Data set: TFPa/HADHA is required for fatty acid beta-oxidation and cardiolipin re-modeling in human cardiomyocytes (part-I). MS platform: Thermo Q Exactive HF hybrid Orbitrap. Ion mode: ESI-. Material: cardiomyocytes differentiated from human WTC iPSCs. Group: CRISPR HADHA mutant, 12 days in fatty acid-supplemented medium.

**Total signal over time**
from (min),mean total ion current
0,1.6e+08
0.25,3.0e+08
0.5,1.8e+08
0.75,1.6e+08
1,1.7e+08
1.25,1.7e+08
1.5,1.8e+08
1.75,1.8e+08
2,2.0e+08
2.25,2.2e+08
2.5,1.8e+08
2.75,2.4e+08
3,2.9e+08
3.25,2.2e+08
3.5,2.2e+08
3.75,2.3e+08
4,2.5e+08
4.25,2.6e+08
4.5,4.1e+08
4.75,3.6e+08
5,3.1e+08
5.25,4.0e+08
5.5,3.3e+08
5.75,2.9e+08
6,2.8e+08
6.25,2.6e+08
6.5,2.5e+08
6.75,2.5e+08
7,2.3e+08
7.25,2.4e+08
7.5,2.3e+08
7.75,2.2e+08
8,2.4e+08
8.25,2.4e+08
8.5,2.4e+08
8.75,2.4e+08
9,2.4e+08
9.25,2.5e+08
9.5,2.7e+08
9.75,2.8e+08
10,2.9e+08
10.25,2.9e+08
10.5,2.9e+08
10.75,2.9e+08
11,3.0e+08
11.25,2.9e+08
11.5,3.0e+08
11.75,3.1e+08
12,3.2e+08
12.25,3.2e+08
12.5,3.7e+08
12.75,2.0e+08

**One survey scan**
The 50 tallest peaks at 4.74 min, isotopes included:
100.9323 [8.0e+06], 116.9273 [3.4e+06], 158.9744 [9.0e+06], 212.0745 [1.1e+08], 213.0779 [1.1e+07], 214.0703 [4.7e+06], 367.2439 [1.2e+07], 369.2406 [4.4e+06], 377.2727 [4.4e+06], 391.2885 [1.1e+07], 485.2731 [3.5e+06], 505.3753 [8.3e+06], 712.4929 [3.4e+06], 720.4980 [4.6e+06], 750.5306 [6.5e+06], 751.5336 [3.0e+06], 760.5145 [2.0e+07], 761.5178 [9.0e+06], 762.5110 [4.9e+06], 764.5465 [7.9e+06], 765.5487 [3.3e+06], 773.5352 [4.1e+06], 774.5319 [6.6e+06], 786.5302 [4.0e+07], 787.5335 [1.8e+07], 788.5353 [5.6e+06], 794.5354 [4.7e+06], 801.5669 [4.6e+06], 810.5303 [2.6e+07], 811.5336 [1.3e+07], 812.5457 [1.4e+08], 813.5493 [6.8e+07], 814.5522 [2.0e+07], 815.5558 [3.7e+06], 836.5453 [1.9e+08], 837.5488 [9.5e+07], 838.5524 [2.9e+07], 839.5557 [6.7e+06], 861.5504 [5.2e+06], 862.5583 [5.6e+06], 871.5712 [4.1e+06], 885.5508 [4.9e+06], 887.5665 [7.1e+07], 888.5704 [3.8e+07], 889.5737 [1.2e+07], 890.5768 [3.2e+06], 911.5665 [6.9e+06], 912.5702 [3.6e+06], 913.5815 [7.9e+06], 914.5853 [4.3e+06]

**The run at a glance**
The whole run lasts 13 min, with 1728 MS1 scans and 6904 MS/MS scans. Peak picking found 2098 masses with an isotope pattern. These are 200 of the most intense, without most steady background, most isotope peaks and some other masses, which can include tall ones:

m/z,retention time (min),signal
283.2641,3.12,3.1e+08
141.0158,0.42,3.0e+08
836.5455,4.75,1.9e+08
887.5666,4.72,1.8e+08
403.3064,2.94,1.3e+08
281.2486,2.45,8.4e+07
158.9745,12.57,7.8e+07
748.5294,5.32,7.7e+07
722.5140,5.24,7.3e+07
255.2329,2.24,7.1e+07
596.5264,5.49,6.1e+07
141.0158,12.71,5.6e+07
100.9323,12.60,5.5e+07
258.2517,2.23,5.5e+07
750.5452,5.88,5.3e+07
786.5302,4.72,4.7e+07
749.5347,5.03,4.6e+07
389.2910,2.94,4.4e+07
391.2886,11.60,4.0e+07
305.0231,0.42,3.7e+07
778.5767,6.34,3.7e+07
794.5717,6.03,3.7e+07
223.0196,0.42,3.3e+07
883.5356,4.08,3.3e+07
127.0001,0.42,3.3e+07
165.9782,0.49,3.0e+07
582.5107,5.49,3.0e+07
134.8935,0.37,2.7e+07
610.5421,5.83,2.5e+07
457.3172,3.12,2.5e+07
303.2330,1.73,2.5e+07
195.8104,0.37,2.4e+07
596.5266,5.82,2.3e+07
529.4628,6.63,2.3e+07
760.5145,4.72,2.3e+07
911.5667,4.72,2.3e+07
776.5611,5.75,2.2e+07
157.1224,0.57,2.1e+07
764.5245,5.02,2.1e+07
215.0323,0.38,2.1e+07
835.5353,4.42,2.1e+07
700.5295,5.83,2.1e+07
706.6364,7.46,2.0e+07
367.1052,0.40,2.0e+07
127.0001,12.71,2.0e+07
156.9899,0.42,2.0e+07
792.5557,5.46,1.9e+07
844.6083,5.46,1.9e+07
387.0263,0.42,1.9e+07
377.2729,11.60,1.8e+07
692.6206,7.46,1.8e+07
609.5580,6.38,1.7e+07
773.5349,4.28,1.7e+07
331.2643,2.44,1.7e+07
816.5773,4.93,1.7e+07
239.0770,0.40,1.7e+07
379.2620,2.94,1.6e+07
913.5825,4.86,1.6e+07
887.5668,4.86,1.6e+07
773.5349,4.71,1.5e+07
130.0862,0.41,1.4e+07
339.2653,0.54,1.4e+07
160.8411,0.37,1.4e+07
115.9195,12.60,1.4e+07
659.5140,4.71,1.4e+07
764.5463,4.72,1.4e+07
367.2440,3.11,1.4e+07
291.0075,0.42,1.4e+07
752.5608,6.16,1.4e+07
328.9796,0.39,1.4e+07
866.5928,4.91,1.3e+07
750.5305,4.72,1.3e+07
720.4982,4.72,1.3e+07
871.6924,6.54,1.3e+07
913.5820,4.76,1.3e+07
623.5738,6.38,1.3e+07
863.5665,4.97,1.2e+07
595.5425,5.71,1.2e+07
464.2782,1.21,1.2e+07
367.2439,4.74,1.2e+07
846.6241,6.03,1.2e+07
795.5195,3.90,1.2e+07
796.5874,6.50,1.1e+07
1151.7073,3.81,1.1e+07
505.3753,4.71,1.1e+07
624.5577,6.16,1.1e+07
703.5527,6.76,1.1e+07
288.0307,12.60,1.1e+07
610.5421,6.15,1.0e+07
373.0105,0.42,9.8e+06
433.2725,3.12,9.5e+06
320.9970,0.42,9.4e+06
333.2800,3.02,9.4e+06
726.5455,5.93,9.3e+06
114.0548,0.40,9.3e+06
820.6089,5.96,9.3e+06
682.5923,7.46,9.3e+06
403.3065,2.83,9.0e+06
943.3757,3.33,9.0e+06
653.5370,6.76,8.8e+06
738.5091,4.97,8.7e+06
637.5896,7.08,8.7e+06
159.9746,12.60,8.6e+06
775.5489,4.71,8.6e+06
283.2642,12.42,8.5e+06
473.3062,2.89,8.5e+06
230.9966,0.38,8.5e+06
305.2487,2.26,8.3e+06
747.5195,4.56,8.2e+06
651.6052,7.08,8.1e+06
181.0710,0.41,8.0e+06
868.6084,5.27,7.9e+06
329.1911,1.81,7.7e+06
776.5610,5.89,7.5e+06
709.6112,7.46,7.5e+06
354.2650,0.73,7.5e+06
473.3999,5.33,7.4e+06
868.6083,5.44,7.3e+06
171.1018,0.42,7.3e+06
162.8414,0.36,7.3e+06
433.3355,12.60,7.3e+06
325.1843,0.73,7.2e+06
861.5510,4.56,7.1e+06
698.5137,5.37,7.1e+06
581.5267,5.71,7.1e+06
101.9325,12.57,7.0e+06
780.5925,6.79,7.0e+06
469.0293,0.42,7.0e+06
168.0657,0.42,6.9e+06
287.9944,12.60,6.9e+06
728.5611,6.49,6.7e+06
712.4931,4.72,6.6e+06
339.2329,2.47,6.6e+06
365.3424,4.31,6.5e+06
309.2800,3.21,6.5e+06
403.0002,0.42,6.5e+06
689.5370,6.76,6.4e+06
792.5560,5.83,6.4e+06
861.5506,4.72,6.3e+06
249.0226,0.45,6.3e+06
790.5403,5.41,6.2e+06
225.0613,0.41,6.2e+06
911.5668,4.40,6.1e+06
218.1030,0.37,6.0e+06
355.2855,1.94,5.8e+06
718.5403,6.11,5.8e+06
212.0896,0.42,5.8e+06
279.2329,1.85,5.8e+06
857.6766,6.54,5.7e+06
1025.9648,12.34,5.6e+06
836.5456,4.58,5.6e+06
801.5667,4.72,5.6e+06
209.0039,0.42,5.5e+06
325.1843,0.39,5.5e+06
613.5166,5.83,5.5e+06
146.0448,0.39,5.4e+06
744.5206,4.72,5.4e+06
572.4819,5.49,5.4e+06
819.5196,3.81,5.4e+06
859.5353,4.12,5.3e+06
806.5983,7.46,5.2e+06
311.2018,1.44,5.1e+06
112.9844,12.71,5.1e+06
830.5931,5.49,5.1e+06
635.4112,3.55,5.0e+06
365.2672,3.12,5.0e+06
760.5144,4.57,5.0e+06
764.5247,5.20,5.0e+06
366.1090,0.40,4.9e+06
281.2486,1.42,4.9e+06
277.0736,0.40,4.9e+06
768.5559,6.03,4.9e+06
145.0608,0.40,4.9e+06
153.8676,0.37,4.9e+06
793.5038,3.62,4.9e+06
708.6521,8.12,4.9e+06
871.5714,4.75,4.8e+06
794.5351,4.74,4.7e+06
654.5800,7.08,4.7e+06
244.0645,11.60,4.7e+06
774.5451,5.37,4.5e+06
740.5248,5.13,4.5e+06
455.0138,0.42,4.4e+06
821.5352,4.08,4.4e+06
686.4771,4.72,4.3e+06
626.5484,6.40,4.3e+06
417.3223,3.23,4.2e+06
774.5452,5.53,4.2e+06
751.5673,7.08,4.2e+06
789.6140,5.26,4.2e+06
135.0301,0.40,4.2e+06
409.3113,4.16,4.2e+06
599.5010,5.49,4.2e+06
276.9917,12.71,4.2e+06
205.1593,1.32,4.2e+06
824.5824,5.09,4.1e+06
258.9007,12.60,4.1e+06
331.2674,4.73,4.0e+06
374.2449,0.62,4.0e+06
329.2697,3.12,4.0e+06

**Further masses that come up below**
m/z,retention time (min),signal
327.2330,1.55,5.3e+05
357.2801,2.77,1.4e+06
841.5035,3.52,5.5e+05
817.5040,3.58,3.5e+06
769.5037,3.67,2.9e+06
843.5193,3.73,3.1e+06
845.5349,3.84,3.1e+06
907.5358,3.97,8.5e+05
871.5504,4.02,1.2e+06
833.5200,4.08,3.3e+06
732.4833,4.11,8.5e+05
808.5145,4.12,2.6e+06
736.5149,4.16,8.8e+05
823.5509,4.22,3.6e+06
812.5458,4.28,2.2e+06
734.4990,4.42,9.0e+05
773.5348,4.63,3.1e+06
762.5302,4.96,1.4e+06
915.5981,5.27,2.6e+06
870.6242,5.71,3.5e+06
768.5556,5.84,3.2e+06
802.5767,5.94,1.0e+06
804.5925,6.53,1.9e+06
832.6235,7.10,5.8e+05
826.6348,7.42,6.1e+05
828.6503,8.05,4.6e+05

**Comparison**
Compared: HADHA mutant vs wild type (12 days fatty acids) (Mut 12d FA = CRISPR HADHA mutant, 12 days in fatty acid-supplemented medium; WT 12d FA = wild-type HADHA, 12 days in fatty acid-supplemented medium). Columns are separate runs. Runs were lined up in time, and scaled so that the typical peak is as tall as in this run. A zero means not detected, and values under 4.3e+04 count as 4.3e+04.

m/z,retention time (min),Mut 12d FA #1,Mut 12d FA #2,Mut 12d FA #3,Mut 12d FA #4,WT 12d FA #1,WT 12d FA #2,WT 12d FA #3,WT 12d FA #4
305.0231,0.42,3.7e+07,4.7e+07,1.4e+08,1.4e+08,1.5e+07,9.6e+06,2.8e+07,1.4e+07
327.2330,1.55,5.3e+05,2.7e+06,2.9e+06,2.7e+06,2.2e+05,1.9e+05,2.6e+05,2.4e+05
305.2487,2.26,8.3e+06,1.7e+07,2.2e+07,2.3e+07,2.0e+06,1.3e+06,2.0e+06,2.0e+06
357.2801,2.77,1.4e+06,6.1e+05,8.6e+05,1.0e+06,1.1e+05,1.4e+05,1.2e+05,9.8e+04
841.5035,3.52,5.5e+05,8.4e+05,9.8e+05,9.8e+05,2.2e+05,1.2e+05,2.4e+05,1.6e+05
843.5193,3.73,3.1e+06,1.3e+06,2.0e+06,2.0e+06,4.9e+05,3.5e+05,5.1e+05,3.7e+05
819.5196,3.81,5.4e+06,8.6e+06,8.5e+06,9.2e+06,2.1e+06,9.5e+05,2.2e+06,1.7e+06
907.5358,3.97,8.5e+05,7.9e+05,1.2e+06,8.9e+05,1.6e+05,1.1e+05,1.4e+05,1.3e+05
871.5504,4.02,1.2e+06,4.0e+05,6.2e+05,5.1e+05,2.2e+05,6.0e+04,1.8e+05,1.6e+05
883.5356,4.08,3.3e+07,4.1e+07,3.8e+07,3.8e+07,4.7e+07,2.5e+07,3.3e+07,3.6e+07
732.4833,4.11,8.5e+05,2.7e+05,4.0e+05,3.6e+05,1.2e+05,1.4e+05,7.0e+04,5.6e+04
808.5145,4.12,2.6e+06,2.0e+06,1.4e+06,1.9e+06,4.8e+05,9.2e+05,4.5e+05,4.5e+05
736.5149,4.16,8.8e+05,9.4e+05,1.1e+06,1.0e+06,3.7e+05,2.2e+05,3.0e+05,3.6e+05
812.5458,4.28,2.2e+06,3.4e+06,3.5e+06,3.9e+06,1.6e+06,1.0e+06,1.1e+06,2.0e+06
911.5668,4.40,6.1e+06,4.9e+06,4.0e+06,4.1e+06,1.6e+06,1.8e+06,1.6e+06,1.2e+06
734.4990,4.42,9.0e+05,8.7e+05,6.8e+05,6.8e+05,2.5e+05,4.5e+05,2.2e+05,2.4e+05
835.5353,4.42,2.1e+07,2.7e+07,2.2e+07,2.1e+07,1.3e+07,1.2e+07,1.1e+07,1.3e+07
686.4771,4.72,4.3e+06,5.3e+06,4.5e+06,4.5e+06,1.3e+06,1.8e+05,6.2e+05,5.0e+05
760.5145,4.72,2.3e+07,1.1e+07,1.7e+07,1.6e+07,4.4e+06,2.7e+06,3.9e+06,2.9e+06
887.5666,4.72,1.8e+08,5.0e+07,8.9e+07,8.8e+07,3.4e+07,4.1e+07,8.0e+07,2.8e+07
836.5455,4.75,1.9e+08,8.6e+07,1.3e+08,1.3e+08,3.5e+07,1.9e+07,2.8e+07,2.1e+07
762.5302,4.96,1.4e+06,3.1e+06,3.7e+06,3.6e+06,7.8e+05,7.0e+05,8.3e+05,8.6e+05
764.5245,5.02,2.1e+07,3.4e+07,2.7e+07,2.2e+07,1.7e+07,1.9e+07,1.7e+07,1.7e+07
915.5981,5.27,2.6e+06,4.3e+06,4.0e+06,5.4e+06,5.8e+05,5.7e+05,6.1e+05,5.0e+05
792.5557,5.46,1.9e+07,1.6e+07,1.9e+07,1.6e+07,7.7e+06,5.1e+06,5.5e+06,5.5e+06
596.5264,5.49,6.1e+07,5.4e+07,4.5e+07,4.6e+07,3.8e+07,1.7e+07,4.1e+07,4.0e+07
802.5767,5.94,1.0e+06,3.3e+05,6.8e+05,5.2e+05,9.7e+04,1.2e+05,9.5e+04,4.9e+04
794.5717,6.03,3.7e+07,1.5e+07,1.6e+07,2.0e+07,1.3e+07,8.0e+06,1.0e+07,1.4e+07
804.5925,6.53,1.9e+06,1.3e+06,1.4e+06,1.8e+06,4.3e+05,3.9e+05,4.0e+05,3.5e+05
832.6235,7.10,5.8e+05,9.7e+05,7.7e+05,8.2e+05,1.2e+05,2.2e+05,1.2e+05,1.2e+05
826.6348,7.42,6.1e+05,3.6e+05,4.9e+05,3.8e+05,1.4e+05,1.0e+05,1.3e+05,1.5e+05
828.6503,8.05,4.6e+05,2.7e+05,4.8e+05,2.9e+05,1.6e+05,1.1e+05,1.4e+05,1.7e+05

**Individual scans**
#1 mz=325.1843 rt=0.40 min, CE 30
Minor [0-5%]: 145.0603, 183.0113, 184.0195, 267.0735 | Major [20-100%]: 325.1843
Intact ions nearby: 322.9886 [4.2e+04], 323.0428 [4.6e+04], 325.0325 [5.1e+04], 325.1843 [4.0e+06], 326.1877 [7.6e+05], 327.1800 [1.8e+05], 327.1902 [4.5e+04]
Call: [M-H]- of C18H30O3S; a weak lead is Dodecylbenzenesulfonic acid, CCCCCCCCCCCCc1ccc(S(=O)(=O)O)cc1 or something close to it. (p = 0.60).
Peaks: 325.1843 = C18H29O3S- precursor; 184.0195 = C8H8O3S-•; 183.0113 = C8H7O3S-

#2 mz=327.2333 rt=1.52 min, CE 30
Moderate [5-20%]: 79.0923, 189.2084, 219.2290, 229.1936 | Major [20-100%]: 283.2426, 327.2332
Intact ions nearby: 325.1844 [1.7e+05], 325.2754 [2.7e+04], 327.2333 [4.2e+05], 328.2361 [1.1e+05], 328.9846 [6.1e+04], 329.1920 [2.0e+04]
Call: A weak lead: FA 22:6, C22H32O2, [M-H]-. (p = 0.52).
Peaks: 327.2332 = C22H31O2- precursor; 283.2426 = C21H31- (loss of CO2)

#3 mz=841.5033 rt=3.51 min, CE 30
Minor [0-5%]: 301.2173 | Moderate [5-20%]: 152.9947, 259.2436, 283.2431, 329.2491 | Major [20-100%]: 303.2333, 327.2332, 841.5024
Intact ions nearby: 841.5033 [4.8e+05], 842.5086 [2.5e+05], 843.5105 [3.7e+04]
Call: phosphatidylglycerol (or its isomer BMP); PG 20:4_22:6; C48H75O10P; [M-H]-.
Peaks: 841.5024 = C48H74O10P- precursor; 329.2491 = C22H33O2-; 327.2332 = C22H31O2-; 303.2333 = C20H31O2-; 301.2173 = C20H29O2-; 283.2431 = C21H31-; 259.2436 = C19H31-

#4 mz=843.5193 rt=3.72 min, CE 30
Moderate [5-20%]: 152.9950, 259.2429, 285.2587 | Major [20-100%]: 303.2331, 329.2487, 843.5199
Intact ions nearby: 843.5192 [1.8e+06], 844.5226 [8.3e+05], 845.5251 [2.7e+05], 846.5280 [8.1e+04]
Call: Lipid: PG 20:4_22:5 (C48H77O10P, [M-H]-).
Peaks: 843.5199 = C48H76O10P- precursor; 329.2487 = C22H33O2-; 303.2331 = C20H31O2-; 285.2587 = C21H33-; 259.2429 = C19H31-; 152.9950 = C3H6O5P-

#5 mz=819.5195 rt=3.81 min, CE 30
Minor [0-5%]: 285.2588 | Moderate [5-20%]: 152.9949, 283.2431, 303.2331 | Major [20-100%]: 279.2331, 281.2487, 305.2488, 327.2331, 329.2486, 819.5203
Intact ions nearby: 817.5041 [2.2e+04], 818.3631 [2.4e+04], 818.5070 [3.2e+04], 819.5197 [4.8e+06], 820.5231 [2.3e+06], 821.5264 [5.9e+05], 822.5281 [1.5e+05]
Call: [M-H]- of PG 40:7, C46H77O10P (rule-based lipid annotation). Only the total of carbons and double bonds is known.
Peaks: 819.5203 = C46H76O10P- precursor; 329.2486 = C22H33O2-; 327.2331 = C22H31O2-; 305.2488 = C20H33O2-; 303.2331 = C20H31O2-; 285.2588 = C21H33-; 283.2431 = C21H31-; 281.2487 = C18H33O2-; 279.2331 = C18H31O2-; 152.9949 = C3H6O5P-

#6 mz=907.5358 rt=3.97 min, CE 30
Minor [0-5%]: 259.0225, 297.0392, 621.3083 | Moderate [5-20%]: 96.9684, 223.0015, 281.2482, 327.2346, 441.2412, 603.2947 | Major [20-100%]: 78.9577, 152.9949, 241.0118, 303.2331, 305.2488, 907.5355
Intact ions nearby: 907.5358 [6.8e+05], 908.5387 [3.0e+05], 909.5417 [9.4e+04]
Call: Lipid: PI 20:3_20:4 (C49H81O13P, [M-H]-).
Peaks: 907.5355 = C49H80O13P- precursor; 603.2947 = C29H48O11P-; 441.2412 = C23H38O6P-; 305.2488 = C20H33O2-; 303.2331 = C20H31O2-; 281.2482 = C18H33O2-; 259.0225 = C6H12O9P-; 241.0118 = C6H10O8P-; 223.0015 = C6H8O7P-; 152.9949 = C3H6O5P-

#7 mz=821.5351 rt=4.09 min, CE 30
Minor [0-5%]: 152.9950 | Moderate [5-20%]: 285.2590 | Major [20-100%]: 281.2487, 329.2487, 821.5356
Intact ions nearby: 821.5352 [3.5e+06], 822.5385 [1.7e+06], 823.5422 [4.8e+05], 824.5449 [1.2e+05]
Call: PG 18:1_22:5, C46H79O10P, [M-H]-; phosphatidylglycerol (or its isomer BMP) by its class-specific fragments. Chain lengths come from the fragments; sn-positions and double-bond positions are open.
Peaks: 821.5356 = C46H78O10P- precursor; 329.2487 = C22H33O2-; 285.2590 = C21H33-; 281.2487 = C18H33O2-; 152.9950 = C3H6O5P-

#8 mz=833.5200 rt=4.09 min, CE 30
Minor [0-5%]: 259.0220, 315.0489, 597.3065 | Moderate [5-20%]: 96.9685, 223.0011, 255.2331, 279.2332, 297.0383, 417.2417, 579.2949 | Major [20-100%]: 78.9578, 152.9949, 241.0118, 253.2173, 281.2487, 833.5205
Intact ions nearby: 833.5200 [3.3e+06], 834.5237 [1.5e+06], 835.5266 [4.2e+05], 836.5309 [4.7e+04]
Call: PI 16:1_18:1, C43H79O13P, [M-H]-; phosphatidylinositol by its class-specific fragments. Chain lengths come from the fragments; sn-positions and double-bond positions are open.
Peaks: 833.5205 = C43H78O13P- precursor; 579.2949 = C27H48O11P-; 417.2417 = C21H38O6P-; 315.0489 = C9H16O10P-; 297.0383 = C9H14O9P-; 281.2487 = C18H33O2-; 279.2332 = C18H31O2-; 259.0220 = C6H12O9P-; 255.2331 = C16H31O2-; 253.2173 = C16H29O2-; 241.0118 = C6H10O8P-; 223.0011 = C6H8O7P-; 152.9949 = C3H6O5P-

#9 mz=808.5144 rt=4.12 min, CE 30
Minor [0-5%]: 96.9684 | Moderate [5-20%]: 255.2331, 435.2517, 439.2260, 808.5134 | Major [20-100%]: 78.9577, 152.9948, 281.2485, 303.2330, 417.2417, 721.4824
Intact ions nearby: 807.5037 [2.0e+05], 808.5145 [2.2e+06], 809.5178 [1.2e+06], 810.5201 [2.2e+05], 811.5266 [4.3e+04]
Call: phosphatidylserine; PS 18:1_20:4; C44H76NO10P; [M-H]-. Double-bond positions are not determined.
Peaks: 808.5134 = C44H75NO10P- precursor; 721.4824 = C41H70O8P- (loss of C3H5NO2); 439.2260 = C23H36O6P-; 435.2517 = C21H40O7P-; 417.2417 = C21H38O6P-; 303.2330 = C20H31O2-; 281.2485 = C18H33O2-; 255.2331 = C16H31O2-; 152.9948 = C3H6O5P-

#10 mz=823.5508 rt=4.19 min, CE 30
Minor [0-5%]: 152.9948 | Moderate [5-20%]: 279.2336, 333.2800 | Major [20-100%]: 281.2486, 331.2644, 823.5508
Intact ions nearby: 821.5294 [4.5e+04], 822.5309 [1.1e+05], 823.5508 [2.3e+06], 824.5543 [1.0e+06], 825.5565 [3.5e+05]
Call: The fragments point to phosphatidylglycerol (or its isomer BMP): PG 18:1_22:4, C46H81O10P, [M-H]-.
Peaks: 823.5508 = C46H80O10P- precursor; 333.2800 = C22H37O2-; 331.2644 = C22H35O2-; 281.2486 = C18H33O2-; 279.2336 = C18H31O2-; 152.9948 = C3H6O5P-

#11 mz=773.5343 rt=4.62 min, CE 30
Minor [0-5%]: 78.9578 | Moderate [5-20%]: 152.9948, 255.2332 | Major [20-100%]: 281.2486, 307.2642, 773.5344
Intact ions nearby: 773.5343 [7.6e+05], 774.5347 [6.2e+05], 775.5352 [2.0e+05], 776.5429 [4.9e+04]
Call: Level 3: PG 18:1_18:1 | C42H79O10P | [M-H]-.
Peaks: 773.5344 = C42H78O10P- precursor; 307.2642 = C20H35O2-; 281.2486 = C18H33O2-; 255.2332 = C16H31O2-; 152.9948 = C3H6O5P-

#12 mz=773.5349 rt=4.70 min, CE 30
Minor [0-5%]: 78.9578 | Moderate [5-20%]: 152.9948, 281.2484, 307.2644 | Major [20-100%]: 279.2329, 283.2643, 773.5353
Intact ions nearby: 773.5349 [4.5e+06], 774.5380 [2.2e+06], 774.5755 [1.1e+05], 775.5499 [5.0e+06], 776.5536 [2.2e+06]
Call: Lipid: PG 18:0_18:2 (C42H79O10P, [M-H]-).
Peaks: 773.5353 = C42H78O10P- precursor; 307.2644 = C20H35O2-; 283.2643 = C18H35O2-; 281.2484 = C18H33O2-; 279.2329 = C18H31O2-; 152.9948 = C3H6O5P-

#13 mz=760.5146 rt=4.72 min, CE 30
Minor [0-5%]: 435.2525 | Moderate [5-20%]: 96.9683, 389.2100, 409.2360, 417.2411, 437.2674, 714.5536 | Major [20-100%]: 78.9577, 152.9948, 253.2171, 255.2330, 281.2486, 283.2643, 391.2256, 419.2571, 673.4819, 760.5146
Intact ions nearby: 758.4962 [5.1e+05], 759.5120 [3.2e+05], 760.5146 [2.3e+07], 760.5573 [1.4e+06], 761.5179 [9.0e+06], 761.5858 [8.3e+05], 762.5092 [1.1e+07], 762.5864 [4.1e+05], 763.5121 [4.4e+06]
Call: Lipid: PS 34:1 (C40H76NO10P, [M-H]-). Only the total of carbons and double bonds is known.
Peaks: 760.5146 = C40H75NO10P- precursor; 673.4819 = C37H70O8P- (loss of C3H5NO2); 437.2674 = C21H42O7P-; 435.2525 = C21H40O7P-; 419.2571 = C21H40O6P-; 417.2411 = C21H38O6P-; 409.2360 = C19H38O7P-; 391.2256 = C19H36O6P-; 389.2100 = C19H34O6P-; 283.2643 = C18H35O2-; 281.2486 = C18H33O2-; 255.2330 = C16H31O2-; 253.2171 = C16H29O2-; 152.9948 = C3H6O5P-

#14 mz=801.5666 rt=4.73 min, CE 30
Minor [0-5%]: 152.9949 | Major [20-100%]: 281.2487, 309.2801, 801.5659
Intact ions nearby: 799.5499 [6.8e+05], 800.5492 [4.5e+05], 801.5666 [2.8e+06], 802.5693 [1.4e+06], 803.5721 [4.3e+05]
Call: Level 3: PG 18:1_20:1 | C44H83O10P | [M-H]-. Double-bond positions are not determined.
Peaks: 801.5659 = C44H82O10P- precursor; 309.2801 = C20H37O2-; 281.2487 = C18H33O2-; 152.9949 = C3H6O5P-

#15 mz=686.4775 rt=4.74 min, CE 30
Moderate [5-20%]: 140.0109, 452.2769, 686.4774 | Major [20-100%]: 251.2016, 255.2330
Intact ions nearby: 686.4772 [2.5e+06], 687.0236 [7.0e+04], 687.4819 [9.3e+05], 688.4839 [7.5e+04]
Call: Level 3: PE 16:0_16:2 | C37H70NO8P | [M-H]-.
Peaks: 686.4774 = C37H69NO8P- precursor; 452.2769 = C21H43NO7P-; 255.2330 = C16H31O2-; 251.2016 = C16H27O2-; 140.0109 = C2H7NO4P-

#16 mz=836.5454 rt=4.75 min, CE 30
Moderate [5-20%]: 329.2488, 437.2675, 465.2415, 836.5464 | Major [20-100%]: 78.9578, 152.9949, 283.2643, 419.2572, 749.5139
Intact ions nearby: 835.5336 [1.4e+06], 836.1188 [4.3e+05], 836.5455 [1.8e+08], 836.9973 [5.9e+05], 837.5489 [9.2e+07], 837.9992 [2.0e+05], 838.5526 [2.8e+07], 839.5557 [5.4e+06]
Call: phosphatidylserine; PS 18:0_22:5; C46H80NO10P; [M-H]-.
Peaks: 836.5464 = C46H79NO10P- precursor; 749.5139 = C43H74O8P- (loss of C3H5NO2); 465.2415 = C25H38O6P-; 437.2675 = C21H42O7P-; 419.2572 = C21H40O6P-; 329.2488 = C22H33O2-; 283.2643 = C18H35O2-; 152.9949 = C3H6O5P-

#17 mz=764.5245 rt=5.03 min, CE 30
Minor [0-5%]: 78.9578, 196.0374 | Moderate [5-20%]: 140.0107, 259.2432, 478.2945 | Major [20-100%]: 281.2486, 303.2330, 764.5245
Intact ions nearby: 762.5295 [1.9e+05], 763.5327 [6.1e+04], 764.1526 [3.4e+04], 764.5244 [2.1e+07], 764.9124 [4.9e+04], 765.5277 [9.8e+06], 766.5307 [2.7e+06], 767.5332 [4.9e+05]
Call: Lipid: PE 18:1_20:4 (C43H76NO8P, [M-H]-).
Peaks: 764.5245 = C43H75NO8P- precursor; 478.2945 = C23H45NO7P-; 303.2330 = C20H31O2-; 281.2486 = C18H33O2-; 259.2432 = C19H31-; 196.0374 = C5H11NO5P-

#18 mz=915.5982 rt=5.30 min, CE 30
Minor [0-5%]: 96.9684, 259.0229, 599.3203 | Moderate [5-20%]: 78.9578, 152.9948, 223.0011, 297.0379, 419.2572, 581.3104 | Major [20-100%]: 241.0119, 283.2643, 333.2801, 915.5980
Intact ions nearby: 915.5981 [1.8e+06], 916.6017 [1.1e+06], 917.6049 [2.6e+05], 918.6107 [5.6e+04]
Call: Fragments are those of a phosphatidylinositol. Mass fits PI 18:0_22:3, C49H89O13P, as [M-H]-.
Peaks: 915.5980 = C49H88O13P- precursor; 599.3203 = C27H52O12P-; 581.3104 = C27H50O11P-; 419.2572 = C21H40O6P-; 333.2801 = C22H37O2-; 297.0379 = C9H14O9P-; 283.2643 = C18H35O2-; 259.0229 = C6H12O9P-; 241.0119 = C6H10O8P-; 223.0011 = C6H8O7P-; 152.9948 = C3H6O5P-

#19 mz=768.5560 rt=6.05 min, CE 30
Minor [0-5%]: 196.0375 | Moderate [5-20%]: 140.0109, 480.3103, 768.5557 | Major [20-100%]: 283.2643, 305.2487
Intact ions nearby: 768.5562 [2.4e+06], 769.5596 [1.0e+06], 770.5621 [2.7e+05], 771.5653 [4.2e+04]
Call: phosphatidylethanolamine; PE 18:0_20:3; C43H80NO8P; [M-H]-.
Peaks: 768.5557 = C43H79NO8P- precursor; 480.3103 = C23H47NO7P-; 305.2487 = C20H33O2-; 283.2643 = C18H35O2-; 196.0375 = C5H11NO5P-; 140.0109 = C2H7NO4P-

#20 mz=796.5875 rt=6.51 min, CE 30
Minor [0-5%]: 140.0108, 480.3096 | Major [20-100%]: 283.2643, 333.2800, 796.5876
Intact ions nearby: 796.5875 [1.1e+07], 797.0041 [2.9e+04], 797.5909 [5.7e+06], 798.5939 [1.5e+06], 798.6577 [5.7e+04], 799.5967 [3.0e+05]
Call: PE 18:0_22:3, C45H84NO8P, [M-H]-; phosphatidylethanolamine by its class-specific fragments.
Peaks: 796.5876 = C45H83NO8P- precursor; 480.3096 = C23H47NO7P-; 333.2800 = C22H37O2-; 283.2643 = C18H35O2-; 140.0108 = C2H7NO4P-

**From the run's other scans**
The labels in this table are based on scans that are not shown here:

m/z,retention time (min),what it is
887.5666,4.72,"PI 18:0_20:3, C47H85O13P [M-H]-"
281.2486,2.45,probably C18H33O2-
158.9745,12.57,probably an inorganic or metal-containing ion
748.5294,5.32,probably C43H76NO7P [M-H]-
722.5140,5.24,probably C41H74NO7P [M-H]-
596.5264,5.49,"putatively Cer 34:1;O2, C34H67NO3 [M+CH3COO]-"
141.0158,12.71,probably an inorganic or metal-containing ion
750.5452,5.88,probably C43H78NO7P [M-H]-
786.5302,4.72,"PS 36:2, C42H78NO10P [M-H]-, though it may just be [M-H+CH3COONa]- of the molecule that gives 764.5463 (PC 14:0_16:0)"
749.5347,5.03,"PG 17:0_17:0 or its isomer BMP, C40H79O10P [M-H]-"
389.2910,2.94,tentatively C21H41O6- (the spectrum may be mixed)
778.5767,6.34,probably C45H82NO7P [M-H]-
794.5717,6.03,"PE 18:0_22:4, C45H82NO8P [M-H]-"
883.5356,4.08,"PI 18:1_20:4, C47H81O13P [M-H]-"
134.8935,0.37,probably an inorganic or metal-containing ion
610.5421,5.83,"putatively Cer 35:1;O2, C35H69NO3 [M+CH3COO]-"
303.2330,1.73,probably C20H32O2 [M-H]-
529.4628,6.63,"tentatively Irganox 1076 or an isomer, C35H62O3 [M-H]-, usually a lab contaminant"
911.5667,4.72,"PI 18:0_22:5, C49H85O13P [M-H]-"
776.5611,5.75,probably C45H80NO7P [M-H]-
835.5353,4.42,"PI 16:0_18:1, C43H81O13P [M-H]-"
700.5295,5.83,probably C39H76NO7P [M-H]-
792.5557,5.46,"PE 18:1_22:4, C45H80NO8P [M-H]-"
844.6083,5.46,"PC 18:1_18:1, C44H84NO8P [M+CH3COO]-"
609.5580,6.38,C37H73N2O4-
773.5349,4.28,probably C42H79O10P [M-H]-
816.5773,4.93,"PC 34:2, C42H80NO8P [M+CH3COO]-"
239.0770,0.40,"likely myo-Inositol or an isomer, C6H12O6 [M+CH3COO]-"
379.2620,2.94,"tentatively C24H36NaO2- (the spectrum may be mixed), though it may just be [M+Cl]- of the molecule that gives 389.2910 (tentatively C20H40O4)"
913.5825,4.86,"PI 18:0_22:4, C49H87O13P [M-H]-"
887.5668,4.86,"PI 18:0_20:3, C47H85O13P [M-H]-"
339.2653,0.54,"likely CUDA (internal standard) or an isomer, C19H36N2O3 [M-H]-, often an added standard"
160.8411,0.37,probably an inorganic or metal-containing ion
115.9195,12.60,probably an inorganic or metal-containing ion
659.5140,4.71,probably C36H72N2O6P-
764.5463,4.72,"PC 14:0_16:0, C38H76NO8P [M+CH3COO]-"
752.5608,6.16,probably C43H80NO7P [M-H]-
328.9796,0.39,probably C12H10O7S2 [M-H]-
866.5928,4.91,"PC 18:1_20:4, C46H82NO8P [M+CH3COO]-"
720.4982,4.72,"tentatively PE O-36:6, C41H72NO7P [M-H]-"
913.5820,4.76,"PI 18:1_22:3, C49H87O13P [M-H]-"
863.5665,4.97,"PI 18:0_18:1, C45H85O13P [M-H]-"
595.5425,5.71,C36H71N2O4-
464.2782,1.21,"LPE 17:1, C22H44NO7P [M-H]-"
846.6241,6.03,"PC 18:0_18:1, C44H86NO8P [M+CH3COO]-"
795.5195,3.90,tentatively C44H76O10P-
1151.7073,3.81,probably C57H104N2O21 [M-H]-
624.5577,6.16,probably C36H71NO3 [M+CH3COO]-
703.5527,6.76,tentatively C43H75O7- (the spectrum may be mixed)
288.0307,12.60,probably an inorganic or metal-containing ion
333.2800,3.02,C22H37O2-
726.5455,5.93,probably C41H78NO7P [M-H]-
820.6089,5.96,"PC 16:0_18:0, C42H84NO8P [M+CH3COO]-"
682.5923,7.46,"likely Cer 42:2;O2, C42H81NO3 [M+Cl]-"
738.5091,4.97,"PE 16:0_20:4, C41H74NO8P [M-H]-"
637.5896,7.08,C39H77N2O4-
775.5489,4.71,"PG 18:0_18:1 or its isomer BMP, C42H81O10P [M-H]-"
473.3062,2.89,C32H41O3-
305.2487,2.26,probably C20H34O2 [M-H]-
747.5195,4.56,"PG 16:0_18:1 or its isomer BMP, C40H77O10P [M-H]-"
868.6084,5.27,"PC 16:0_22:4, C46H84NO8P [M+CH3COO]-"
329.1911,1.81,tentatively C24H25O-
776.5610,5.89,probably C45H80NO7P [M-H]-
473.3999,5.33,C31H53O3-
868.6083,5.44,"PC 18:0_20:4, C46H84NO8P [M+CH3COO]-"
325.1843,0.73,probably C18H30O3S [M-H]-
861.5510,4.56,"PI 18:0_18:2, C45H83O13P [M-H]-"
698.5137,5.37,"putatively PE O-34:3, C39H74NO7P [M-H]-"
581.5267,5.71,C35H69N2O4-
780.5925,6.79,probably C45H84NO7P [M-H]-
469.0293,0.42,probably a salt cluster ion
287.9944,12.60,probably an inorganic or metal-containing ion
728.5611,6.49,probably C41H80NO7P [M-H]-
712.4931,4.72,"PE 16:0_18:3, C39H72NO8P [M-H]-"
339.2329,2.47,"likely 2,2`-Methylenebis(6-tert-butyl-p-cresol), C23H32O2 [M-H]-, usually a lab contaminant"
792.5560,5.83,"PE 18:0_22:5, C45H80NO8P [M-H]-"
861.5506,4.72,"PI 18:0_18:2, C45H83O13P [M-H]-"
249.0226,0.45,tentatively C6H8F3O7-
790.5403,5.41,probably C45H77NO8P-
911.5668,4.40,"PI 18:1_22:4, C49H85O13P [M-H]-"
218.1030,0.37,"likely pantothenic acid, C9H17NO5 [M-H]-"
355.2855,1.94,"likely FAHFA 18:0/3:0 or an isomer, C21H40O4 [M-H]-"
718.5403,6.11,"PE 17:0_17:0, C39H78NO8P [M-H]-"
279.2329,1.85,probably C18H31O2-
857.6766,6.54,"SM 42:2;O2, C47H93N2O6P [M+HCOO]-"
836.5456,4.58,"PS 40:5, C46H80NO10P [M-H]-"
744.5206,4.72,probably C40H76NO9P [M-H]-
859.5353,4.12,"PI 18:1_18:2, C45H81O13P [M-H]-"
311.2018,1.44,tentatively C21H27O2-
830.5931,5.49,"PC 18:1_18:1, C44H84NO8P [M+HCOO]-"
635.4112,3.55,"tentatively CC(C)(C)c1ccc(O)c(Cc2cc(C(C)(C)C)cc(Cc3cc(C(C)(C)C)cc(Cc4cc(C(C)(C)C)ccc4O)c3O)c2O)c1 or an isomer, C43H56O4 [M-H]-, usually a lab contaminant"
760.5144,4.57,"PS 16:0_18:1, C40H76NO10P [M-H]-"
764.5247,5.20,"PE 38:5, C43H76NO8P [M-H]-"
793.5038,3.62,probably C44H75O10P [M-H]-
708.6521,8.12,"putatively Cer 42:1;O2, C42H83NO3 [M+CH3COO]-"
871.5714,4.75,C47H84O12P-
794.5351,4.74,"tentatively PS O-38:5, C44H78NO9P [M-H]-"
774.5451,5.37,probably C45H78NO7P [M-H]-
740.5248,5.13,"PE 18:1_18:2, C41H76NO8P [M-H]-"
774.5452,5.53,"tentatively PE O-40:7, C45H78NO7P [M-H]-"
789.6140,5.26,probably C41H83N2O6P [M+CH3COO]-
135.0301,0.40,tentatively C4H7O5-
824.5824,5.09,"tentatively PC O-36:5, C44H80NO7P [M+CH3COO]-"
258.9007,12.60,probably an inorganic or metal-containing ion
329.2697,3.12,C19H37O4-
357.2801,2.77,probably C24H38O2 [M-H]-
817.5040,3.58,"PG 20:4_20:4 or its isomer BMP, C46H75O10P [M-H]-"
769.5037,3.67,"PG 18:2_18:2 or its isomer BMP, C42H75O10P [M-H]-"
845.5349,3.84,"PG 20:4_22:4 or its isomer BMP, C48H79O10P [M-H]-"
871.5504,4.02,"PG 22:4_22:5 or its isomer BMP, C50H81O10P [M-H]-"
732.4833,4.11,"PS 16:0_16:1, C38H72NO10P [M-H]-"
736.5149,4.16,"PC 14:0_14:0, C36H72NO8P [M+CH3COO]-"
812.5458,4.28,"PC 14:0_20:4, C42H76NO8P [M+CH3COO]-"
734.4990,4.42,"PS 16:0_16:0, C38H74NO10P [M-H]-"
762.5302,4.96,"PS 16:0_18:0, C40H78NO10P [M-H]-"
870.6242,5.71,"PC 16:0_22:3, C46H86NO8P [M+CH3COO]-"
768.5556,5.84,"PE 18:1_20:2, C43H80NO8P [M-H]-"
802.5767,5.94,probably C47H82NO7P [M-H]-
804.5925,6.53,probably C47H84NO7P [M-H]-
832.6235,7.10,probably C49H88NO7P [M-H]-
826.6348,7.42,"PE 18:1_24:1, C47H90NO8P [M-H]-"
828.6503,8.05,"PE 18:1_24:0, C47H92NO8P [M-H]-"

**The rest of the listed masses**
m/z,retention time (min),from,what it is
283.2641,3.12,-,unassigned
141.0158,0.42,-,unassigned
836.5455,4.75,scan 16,"PS 18:0_22:5, C46H80NO10P [M-H]-"
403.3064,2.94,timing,probably [M+CH3COO]- of the molecule that gives 389.2910 (tentatively C20H40O4)
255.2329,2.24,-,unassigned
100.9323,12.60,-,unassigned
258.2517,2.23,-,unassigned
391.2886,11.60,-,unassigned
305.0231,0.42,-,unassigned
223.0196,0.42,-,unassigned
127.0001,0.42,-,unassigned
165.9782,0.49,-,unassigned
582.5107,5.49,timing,probably [M+HCOO]- of the molecule that gives 596.5264 (putatively Cer 34:1;O2)
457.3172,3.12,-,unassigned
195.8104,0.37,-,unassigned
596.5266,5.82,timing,probably [M+HCOO]- of the molecule that gives 610.5421 (putatively Cer 35:1;O2)
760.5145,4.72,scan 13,"PS 34:1, C40H76NO10P [M-H]-"
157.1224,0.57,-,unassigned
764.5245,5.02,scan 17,"PE 18:1_20:4, C43H76NO8P [M-H]-"
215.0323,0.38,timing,probably [M+Cl]- of the molecule that gives 239.0770 (likely myo-Inositol or an isomer)
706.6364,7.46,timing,probably [M+CH3COO]- of the molecule that gives 682.5923 (likely Cer 42:2;O2)
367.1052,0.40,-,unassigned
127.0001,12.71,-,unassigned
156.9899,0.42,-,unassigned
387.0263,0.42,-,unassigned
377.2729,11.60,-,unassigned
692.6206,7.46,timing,probably [M+HCOO]- of the molecule that gives 682.5923 (likely Cer 42:2;O2)
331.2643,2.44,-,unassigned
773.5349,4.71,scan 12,"PG 18:0_18:2 or its isomer BMP, C42H79O10P [M-H]-"
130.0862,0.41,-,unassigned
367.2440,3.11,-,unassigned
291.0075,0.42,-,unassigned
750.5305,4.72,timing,probably [M+HCOO]- of the molecule that gives 764.5463 (PC 14:0_16:0)
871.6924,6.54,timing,probably [M+CH3COO]- of the molecule that gives 857.6766 (SM 42:2;O2)
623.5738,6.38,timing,probably [M+CH3COO]- of the molecule that gives 609.5580 (C36H72N2O2)
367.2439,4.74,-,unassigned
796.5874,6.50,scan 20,"PE 18:0_22:3, C45H84NO8P [M-H]-"
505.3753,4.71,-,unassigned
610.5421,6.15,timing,probably [M+HCOO]- of the molecule that gives 624.5577 (C36H71NO3)
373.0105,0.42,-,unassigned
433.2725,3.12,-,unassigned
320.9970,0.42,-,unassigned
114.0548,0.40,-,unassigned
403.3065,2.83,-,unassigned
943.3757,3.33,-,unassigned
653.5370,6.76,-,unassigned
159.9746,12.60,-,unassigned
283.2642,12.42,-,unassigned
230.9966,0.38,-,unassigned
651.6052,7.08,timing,probably [M+CH3COO]- of the molecule that gives 637.5896 (C38H76N2O2)
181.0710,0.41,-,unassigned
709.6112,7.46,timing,probably [M+NO3]- of the molecule that gives 682.5923 (likely Cer 42:2;O2)
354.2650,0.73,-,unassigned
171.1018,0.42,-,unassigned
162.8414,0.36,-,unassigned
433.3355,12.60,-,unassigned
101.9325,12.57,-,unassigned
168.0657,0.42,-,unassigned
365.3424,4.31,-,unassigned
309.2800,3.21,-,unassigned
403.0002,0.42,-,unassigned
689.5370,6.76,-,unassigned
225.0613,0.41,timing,probably [M+HCOO]- of the molecule that gives 239.0770 (likely myo-Inositol or an isomer)
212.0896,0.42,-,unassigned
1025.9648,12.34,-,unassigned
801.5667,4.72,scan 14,"PG 18:1_20:1 or its isomer BMP, C44H83O10P [M-H]-"
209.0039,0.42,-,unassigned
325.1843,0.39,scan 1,"tentatively Dodecylbenzenesulfonic acid or an isomer, C18H30O3S [M-H]-, usually a lab contaminant"
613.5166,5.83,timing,probably [M+NO3]- of the molecule that gives 610.5421 (putatively Cer 35:1;O2)
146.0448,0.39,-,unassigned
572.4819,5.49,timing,probably [M+Cl]- of the molecule that gives 596.5264 (putatively Cer 34:1;O2)
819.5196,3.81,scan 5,"PG 40:7 or its isomer BMP, C46H77O10P [M-H]-"
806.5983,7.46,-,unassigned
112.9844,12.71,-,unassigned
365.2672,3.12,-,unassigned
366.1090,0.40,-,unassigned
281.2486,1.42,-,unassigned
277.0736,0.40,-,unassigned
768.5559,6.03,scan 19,"PE 18:0_20:3, C43H80NO8P [M-H]-"
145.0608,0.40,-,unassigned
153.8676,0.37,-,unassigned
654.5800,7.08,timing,probably [M+NO3]- of the molecule that gives 637.5896 (C38H76N2O2)
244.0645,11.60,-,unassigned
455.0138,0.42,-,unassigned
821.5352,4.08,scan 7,"PG 18:1_22:5 or its isomer BMP, C46H79O10P [M-H]-"
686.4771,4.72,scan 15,"PE 16:0_16:2, C37H70NO8P [M-H]-"
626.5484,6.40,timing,probably [M+NO3]- of the molecule that gives 609.5580 (C36H72N2O2)
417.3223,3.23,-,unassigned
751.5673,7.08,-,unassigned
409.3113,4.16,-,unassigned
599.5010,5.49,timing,probably [M+NO3]- of the molecule that gives 596.5264 (putatively Cer 34:1;O2)
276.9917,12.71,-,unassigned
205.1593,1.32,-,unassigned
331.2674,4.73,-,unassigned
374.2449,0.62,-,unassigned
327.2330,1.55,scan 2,"tentatively FA 22:6, C22H32O2 [M-H]-"
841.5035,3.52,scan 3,"PG 20:4_22:6 or its isomer BMP, C48H75O10P [M-H]-"
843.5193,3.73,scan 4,"PG 20:4_22:5 or its isomer BMP, C48H77O10P [M-H]-"
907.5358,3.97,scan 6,"PI 20:3_20:4, C49H81O13P [M-H]-"
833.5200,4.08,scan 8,"PI 16:1_18:1, C43H79O13P [M-H]-"
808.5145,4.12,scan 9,"PS 18:1_20:4, C44H76NO10P [M-H]-"
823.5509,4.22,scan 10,"PG 18:1_22:4 or its isomer BMP, C46H81O10P [M-H]-"
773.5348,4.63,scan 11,"PG 18:1_18:1 or its isomer BMP, C42H79O10P [M-H]-"
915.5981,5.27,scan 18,"PI 18:0_22:3, C49H89O13P [M-H]-"

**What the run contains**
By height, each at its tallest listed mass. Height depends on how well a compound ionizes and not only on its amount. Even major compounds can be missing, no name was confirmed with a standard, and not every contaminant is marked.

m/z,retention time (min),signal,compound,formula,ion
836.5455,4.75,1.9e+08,PS 18:0_22:5,C46H80NO10P,[M-H]-
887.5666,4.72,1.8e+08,PI 18:0_20:3,C47H85O13P,[M-H]-
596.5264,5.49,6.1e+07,putatively Cer 34:1;O2,C34H67NO3,[M+CH3COO]-
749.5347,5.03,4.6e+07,PG 17:0_17:0 or its isomer BMP,C40H79O10P,[M-H]-
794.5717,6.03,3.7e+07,PE 18:0_22:4,C45H82NO8P,[M-H]-
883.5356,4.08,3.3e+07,PI 18:1_20:4,C47H81O13P,[M-H]-
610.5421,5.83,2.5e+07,putatively Cer 35:1;O2,C35H69NO3,[M+CH3COO]-
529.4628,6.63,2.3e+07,"tentatively Irganox 1076 or an isomer, usually a lab contaminant",C35H62O3,[M-H]-
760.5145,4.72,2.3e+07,PS 34:1,C40H76NO10P,[M-H]-
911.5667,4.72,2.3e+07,PI 18:0_22:5,C49H85O13P,[M-H]-
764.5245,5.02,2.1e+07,PE 18:1_20:4,C43H76NO8P,[M-H]-
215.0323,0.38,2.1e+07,likely myo-Inositol or an isomer,C6H12O6,probably [M+Cl]-
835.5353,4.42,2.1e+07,PI 16:0_18:1,C43H81O13P,[M-H]-
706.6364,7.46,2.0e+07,likely Cer 42:2;O2,C42H81NO3,probably [M+CH3COO]-
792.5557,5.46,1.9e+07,PE 18:1_22:4,C45H80NO8P,[M-H]-
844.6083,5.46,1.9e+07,PC 18:1_18:1,C44H84NO8P,[M+CH3COO]-
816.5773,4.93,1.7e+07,PC 34:2,C42H80NO8P,[M+CH3COO]-
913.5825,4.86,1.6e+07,PI 18:0_22:4,C49H87O13P,[M-H]-
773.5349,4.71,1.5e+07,PG 18:0_18:2 or its isomer BMP,C42H79O10P,[M-H]-
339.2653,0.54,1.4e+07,"likely CUDA (internal standard) or an isomer, often an added standard",C19H36N2O3,[M-H]-
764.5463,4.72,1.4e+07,PC 14:0_16:0,C38H76NO8P,[M+CH3COO]-
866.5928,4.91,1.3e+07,PC 18:1_20:4,C46H82NO8P,[M+CH3COO]-
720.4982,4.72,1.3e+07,tentatively PE O-36:6,C41H72NO7P,[M-H]-
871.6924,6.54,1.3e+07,SM 42:2;O2,C47H93N2O6P,probably [M+CH3COO]-
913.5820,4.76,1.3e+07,PI 18:1_22:3,C49H87O13P,[M-H]-
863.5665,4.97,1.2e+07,PI 18:0_18:1,C45H85O13P,[M-H]-
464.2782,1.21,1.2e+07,LPE 17:1,C22H44NO7P,[M-H]-
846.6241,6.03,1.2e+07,PC 18:0_18:1,C44H86NO8P,[M+CH3COO]-
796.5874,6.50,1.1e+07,PE 18:0_22:3,C45H84NO8P,[M-H]-
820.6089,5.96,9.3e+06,PC 16:0_18:0,C42H84NO8P,[M+CH3COO]-
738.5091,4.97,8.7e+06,PE 16:0_20:4,C41H74NO8P,[M-H]-
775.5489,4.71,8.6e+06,PG 18:0_18:1 or its isomer BMP,C42H81O10P,[M-H]-
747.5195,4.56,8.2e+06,PG 16:0_18:1 or its isomer BMP,C40H77O10P,[M-H]-
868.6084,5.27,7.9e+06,PC 16:0_22:4,C46H84NO8P,[M+CH3COO]-
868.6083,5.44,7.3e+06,PC 18:0_20:4,C46H84NO8P,[M+CH3COO]-
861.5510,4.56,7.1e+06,PI 18:0_18:2,C45H83O13P,[M-H]-
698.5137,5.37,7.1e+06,putatively PE O-34:3,C39H74NO7P,[M-H]-
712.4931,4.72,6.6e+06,PE 16:0_18:3,C39H72NO8P,[M-H]-
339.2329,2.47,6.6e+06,"likely 2,2`-Methylenebis(6-tert-butyl-p-cresol), usually a lab contaminant",C23H32O2,[M-H]-
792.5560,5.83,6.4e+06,PE 18:0_22:5,C45H80NO8P,[M-H]-
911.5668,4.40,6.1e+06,PI 18:1_22:4,C49H85O13P,[M-H]-
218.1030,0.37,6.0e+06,likely pantothenic acid,C9H17NO5,[M-H]-
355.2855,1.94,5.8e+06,likely FAHFA 18:0/3:0 or an isomer,C21H40O4,[M-H]-
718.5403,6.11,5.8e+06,PE 17:0_17:0,C39H78NO8P,[M-H]-
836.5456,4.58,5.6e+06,PS 40:5,C46H80NO10P,[M-H]-
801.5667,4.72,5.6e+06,PG 18:1_20:1 or its isomer BMP,C44H83O10P,[M-H]-
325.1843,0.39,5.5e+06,"tentatively Dodecylbenzenesulfonic acid or an isomer, usually a lab contaminant",C18H30O3S,[M-H]-
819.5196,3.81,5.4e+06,PG 40:7 or its isomer BMP,C46H77O10P,[M-H]-
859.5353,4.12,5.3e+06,PI 18:1_18:2,C45H81O13P,[M-H]-
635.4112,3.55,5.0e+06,"tentatively CC(C)(C)c1ccc(O)c(Cc2cc(C(C)(C)C)cc(Cc3cc(C(C)(C)C)cc(Cc4cc(C(C)(C)C)ccc4O)c3O)c2O)c1 or an isomer, usually a lab contaminant",C43H56O4,[M-H]-
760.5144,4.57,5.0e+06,PS 16:0_18:1,C40H76NO10P,[M-H]-
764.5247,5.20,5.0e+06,PE 38:5,C43H76NO8P,[M-H]-
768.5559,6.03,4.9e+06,PE 18:0_20:3,C43H80NO8P,[M-H]-
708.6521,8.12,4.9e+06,putatively Cer 42:1;O2,C42H83NO3,[M+CH3COO]-
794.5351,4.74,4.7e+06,tentatively PS O-38:5,C44H78NO9P,[M-H]-
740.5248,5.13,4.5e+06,PE 18:1_18:2,C41H76NO8P,[M-H]-
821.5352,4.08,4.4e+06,PG 18:1_22:5 or its isomer BMP,C46H79O10P,[M-H]-
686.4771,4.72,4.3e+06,PE 16:0_16:2,C37H70NO8P,[M-H]-
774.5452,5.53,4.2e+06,tentatively PE O-40:7,C45H78NO7P,[M-H]-
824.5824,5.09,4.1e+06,tentatively PC O-36:5,C44H80NO7P,[M+CH3COO]-
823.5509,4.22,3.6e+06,PG 18:1_22:4 or its isomer BMP,C46H81O10P,[M-H]-
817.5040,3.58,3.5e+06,PG 20:4_20:4 or its isomer BMP,C46H75O10P,[M-H]-
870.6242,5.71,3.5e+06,PC 16:0_22:3,C46H86NO8P,[M+CH3COO]-
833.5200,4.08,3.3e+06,PI 16:1_18:1,C43H79O13P,[M-H]-
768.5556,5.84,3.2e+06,PE 18:1_20:2,C43H80NO8P,[M-H]-
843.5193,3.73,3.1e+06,PG 20:4_22:5 or its isomer BMP,C48H77O10P,[M-H]-
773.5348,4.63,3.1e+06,PG 18:1_18:1 or its isomer BMP,C42H79O10P,[M-H]-
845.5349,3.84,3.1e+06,PG 20:4_22:4 or its isomer BMP,C48H79O10P,[M-H]-
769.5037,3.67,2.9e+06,PG 18:2_18:2 or its isomer BMP,C42H75O10P,[M-H]-

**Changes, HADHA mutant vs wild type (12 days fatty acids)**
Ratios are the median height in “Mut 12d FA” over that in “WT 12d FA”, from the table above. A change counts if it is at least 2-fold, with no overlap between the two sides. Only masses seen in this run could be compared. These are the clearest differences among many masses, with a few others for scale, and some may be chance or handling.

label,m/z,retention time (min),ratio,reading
"tentatively FA 22:6, C22H32O2 [M-H]-",327.2330,1.55,12,higher in Mut 12d FA
probably C20H34O2 [M-H]-,305.2487,2.26,9.8,higher in Mut 12d FA
probably C24H38O2 [M-H]-,357.2801,2.77,8.1,higher in Mut 12d FA
"PE 16:0_16:2, C37H70NO8P [M-H]-",686.4771,4.72,8,higher in Mut 12d FA
"PI 18:0_22:3, C49H89O13P [M-H]-",915.5981,5.27,7.2,higher in Mut 12d FA
probably C49H88NO7P [M-H]-,832.6235,7.10,6.6,higher in Mut 12d FA
unassigned,305.0231,0.42,6.4,higher in Mut 12d FA
"PI 20:3_20:4, C49H81O13P [M-H]-",907.5358,3.97,6.4,higher in Mut 12d FA
probably C47H82NO7P [M-H]-,802.5767,5.94,6.2,higher in Mut 12d FA
"PS 18:0_22:5, C46H80NO10P [M-H]-",836.5455,4.75,5.3,higher in Mut 12d FA
"PS 34:1, C40H76NO10P [M-H]-",760.5145,4.72,4.9,higher in Mut 12d FA
"PG 20:4_22:6 or its isomer BMP, C48H75O10P [M-H]-",841.5035,3.52,4.8,higher in Mut 12d FA
"PG 20:4_22:5 or its isomer BMP, C48H77O10P [M-H]-",843.5193,3.73,4.7,higher in Mut 12d FA
"PG 40:7 or its isomer BMP, C46H77O10P [M-H]-",819.5196,3.81,4.5,higher in Mut 12d FA
"PS 18:1_20:4, C44H76NO10P [M-H]-",808.5145,4.12,4.2,higher in Mut 12d FA
"PS 16:0_18:0, C40H78NO10P [M-H]-",762.5302,4.96,4.2,higher in Mut 12d FA
probably C47H84NO7P [M-H]-,804.5925,6.53,4.1,higher in Mut 12d FA
"PS 16:0_16:1, C38H72NO10P [M-H]-",732.4833,4.11,4,higher in Mut 12d FA
"PG 22:4_22:5 or its isomer BMP, C50H81O10P [M-H]-",871.5504,4.02,3.3,higher in Mut 12d FA
"PE 18:1_24:1, C47H90NO8P [M-H]-",826.6348,7.42,3.2,higher in Mut 12d FA
"PE 18:1_22:4, C45H80NO8P [M-H]-",792.5557,5.46,3.2,higher in Mut 12d FA
"PS 16:0_16:0, C38H74NO10P [M-H]-",734.4990,4.42,3.2,higher in Mut 12d FA
"PC 14:0_14:0, C36H72NO8P [M+CH3COO]-",736.5149,4.16,2.9,higher in Mut 12d FA
"PI 18:1_22:4, C49H85O13P [M-H]-",911.5668,4.40,2.8,higher in Mut 12d FA
"PC 14:0_20:4, C42H76NO8P [M+CH3COO]-",812.5458,4.28,2.6,higher in Mut 12d FA
"PE 18:1_24:0, C47H92NO8P [M-H]-",828.6503,8.05,2.5,higher in Mut 12d FA
"PI 18:0_20:3, C47H85O13P [M-H]-",887.5666,4.72,2.4,no clear change
"PI 16:0_18:1, C43H81O13P [M-H]-",835.5353,4.42,1.7,no clear change
"PE 18:0_22:4, C45H82NO8P [M-H]-",794.5717,6.03,1.6,no clear change
"PE 18:1_20:4, C43H76NO8P [M-H]-",764.5245,5.02,1.4,no clear change
"putatively Cer 34:1;O2, C34H67NO3 [M+CH3COO]-",596.5264,5.49,1.3,no clear change
"PI 18:1_20:4, C47H81O13P [M-H]-",883.5356,4.08,1.1,no clear change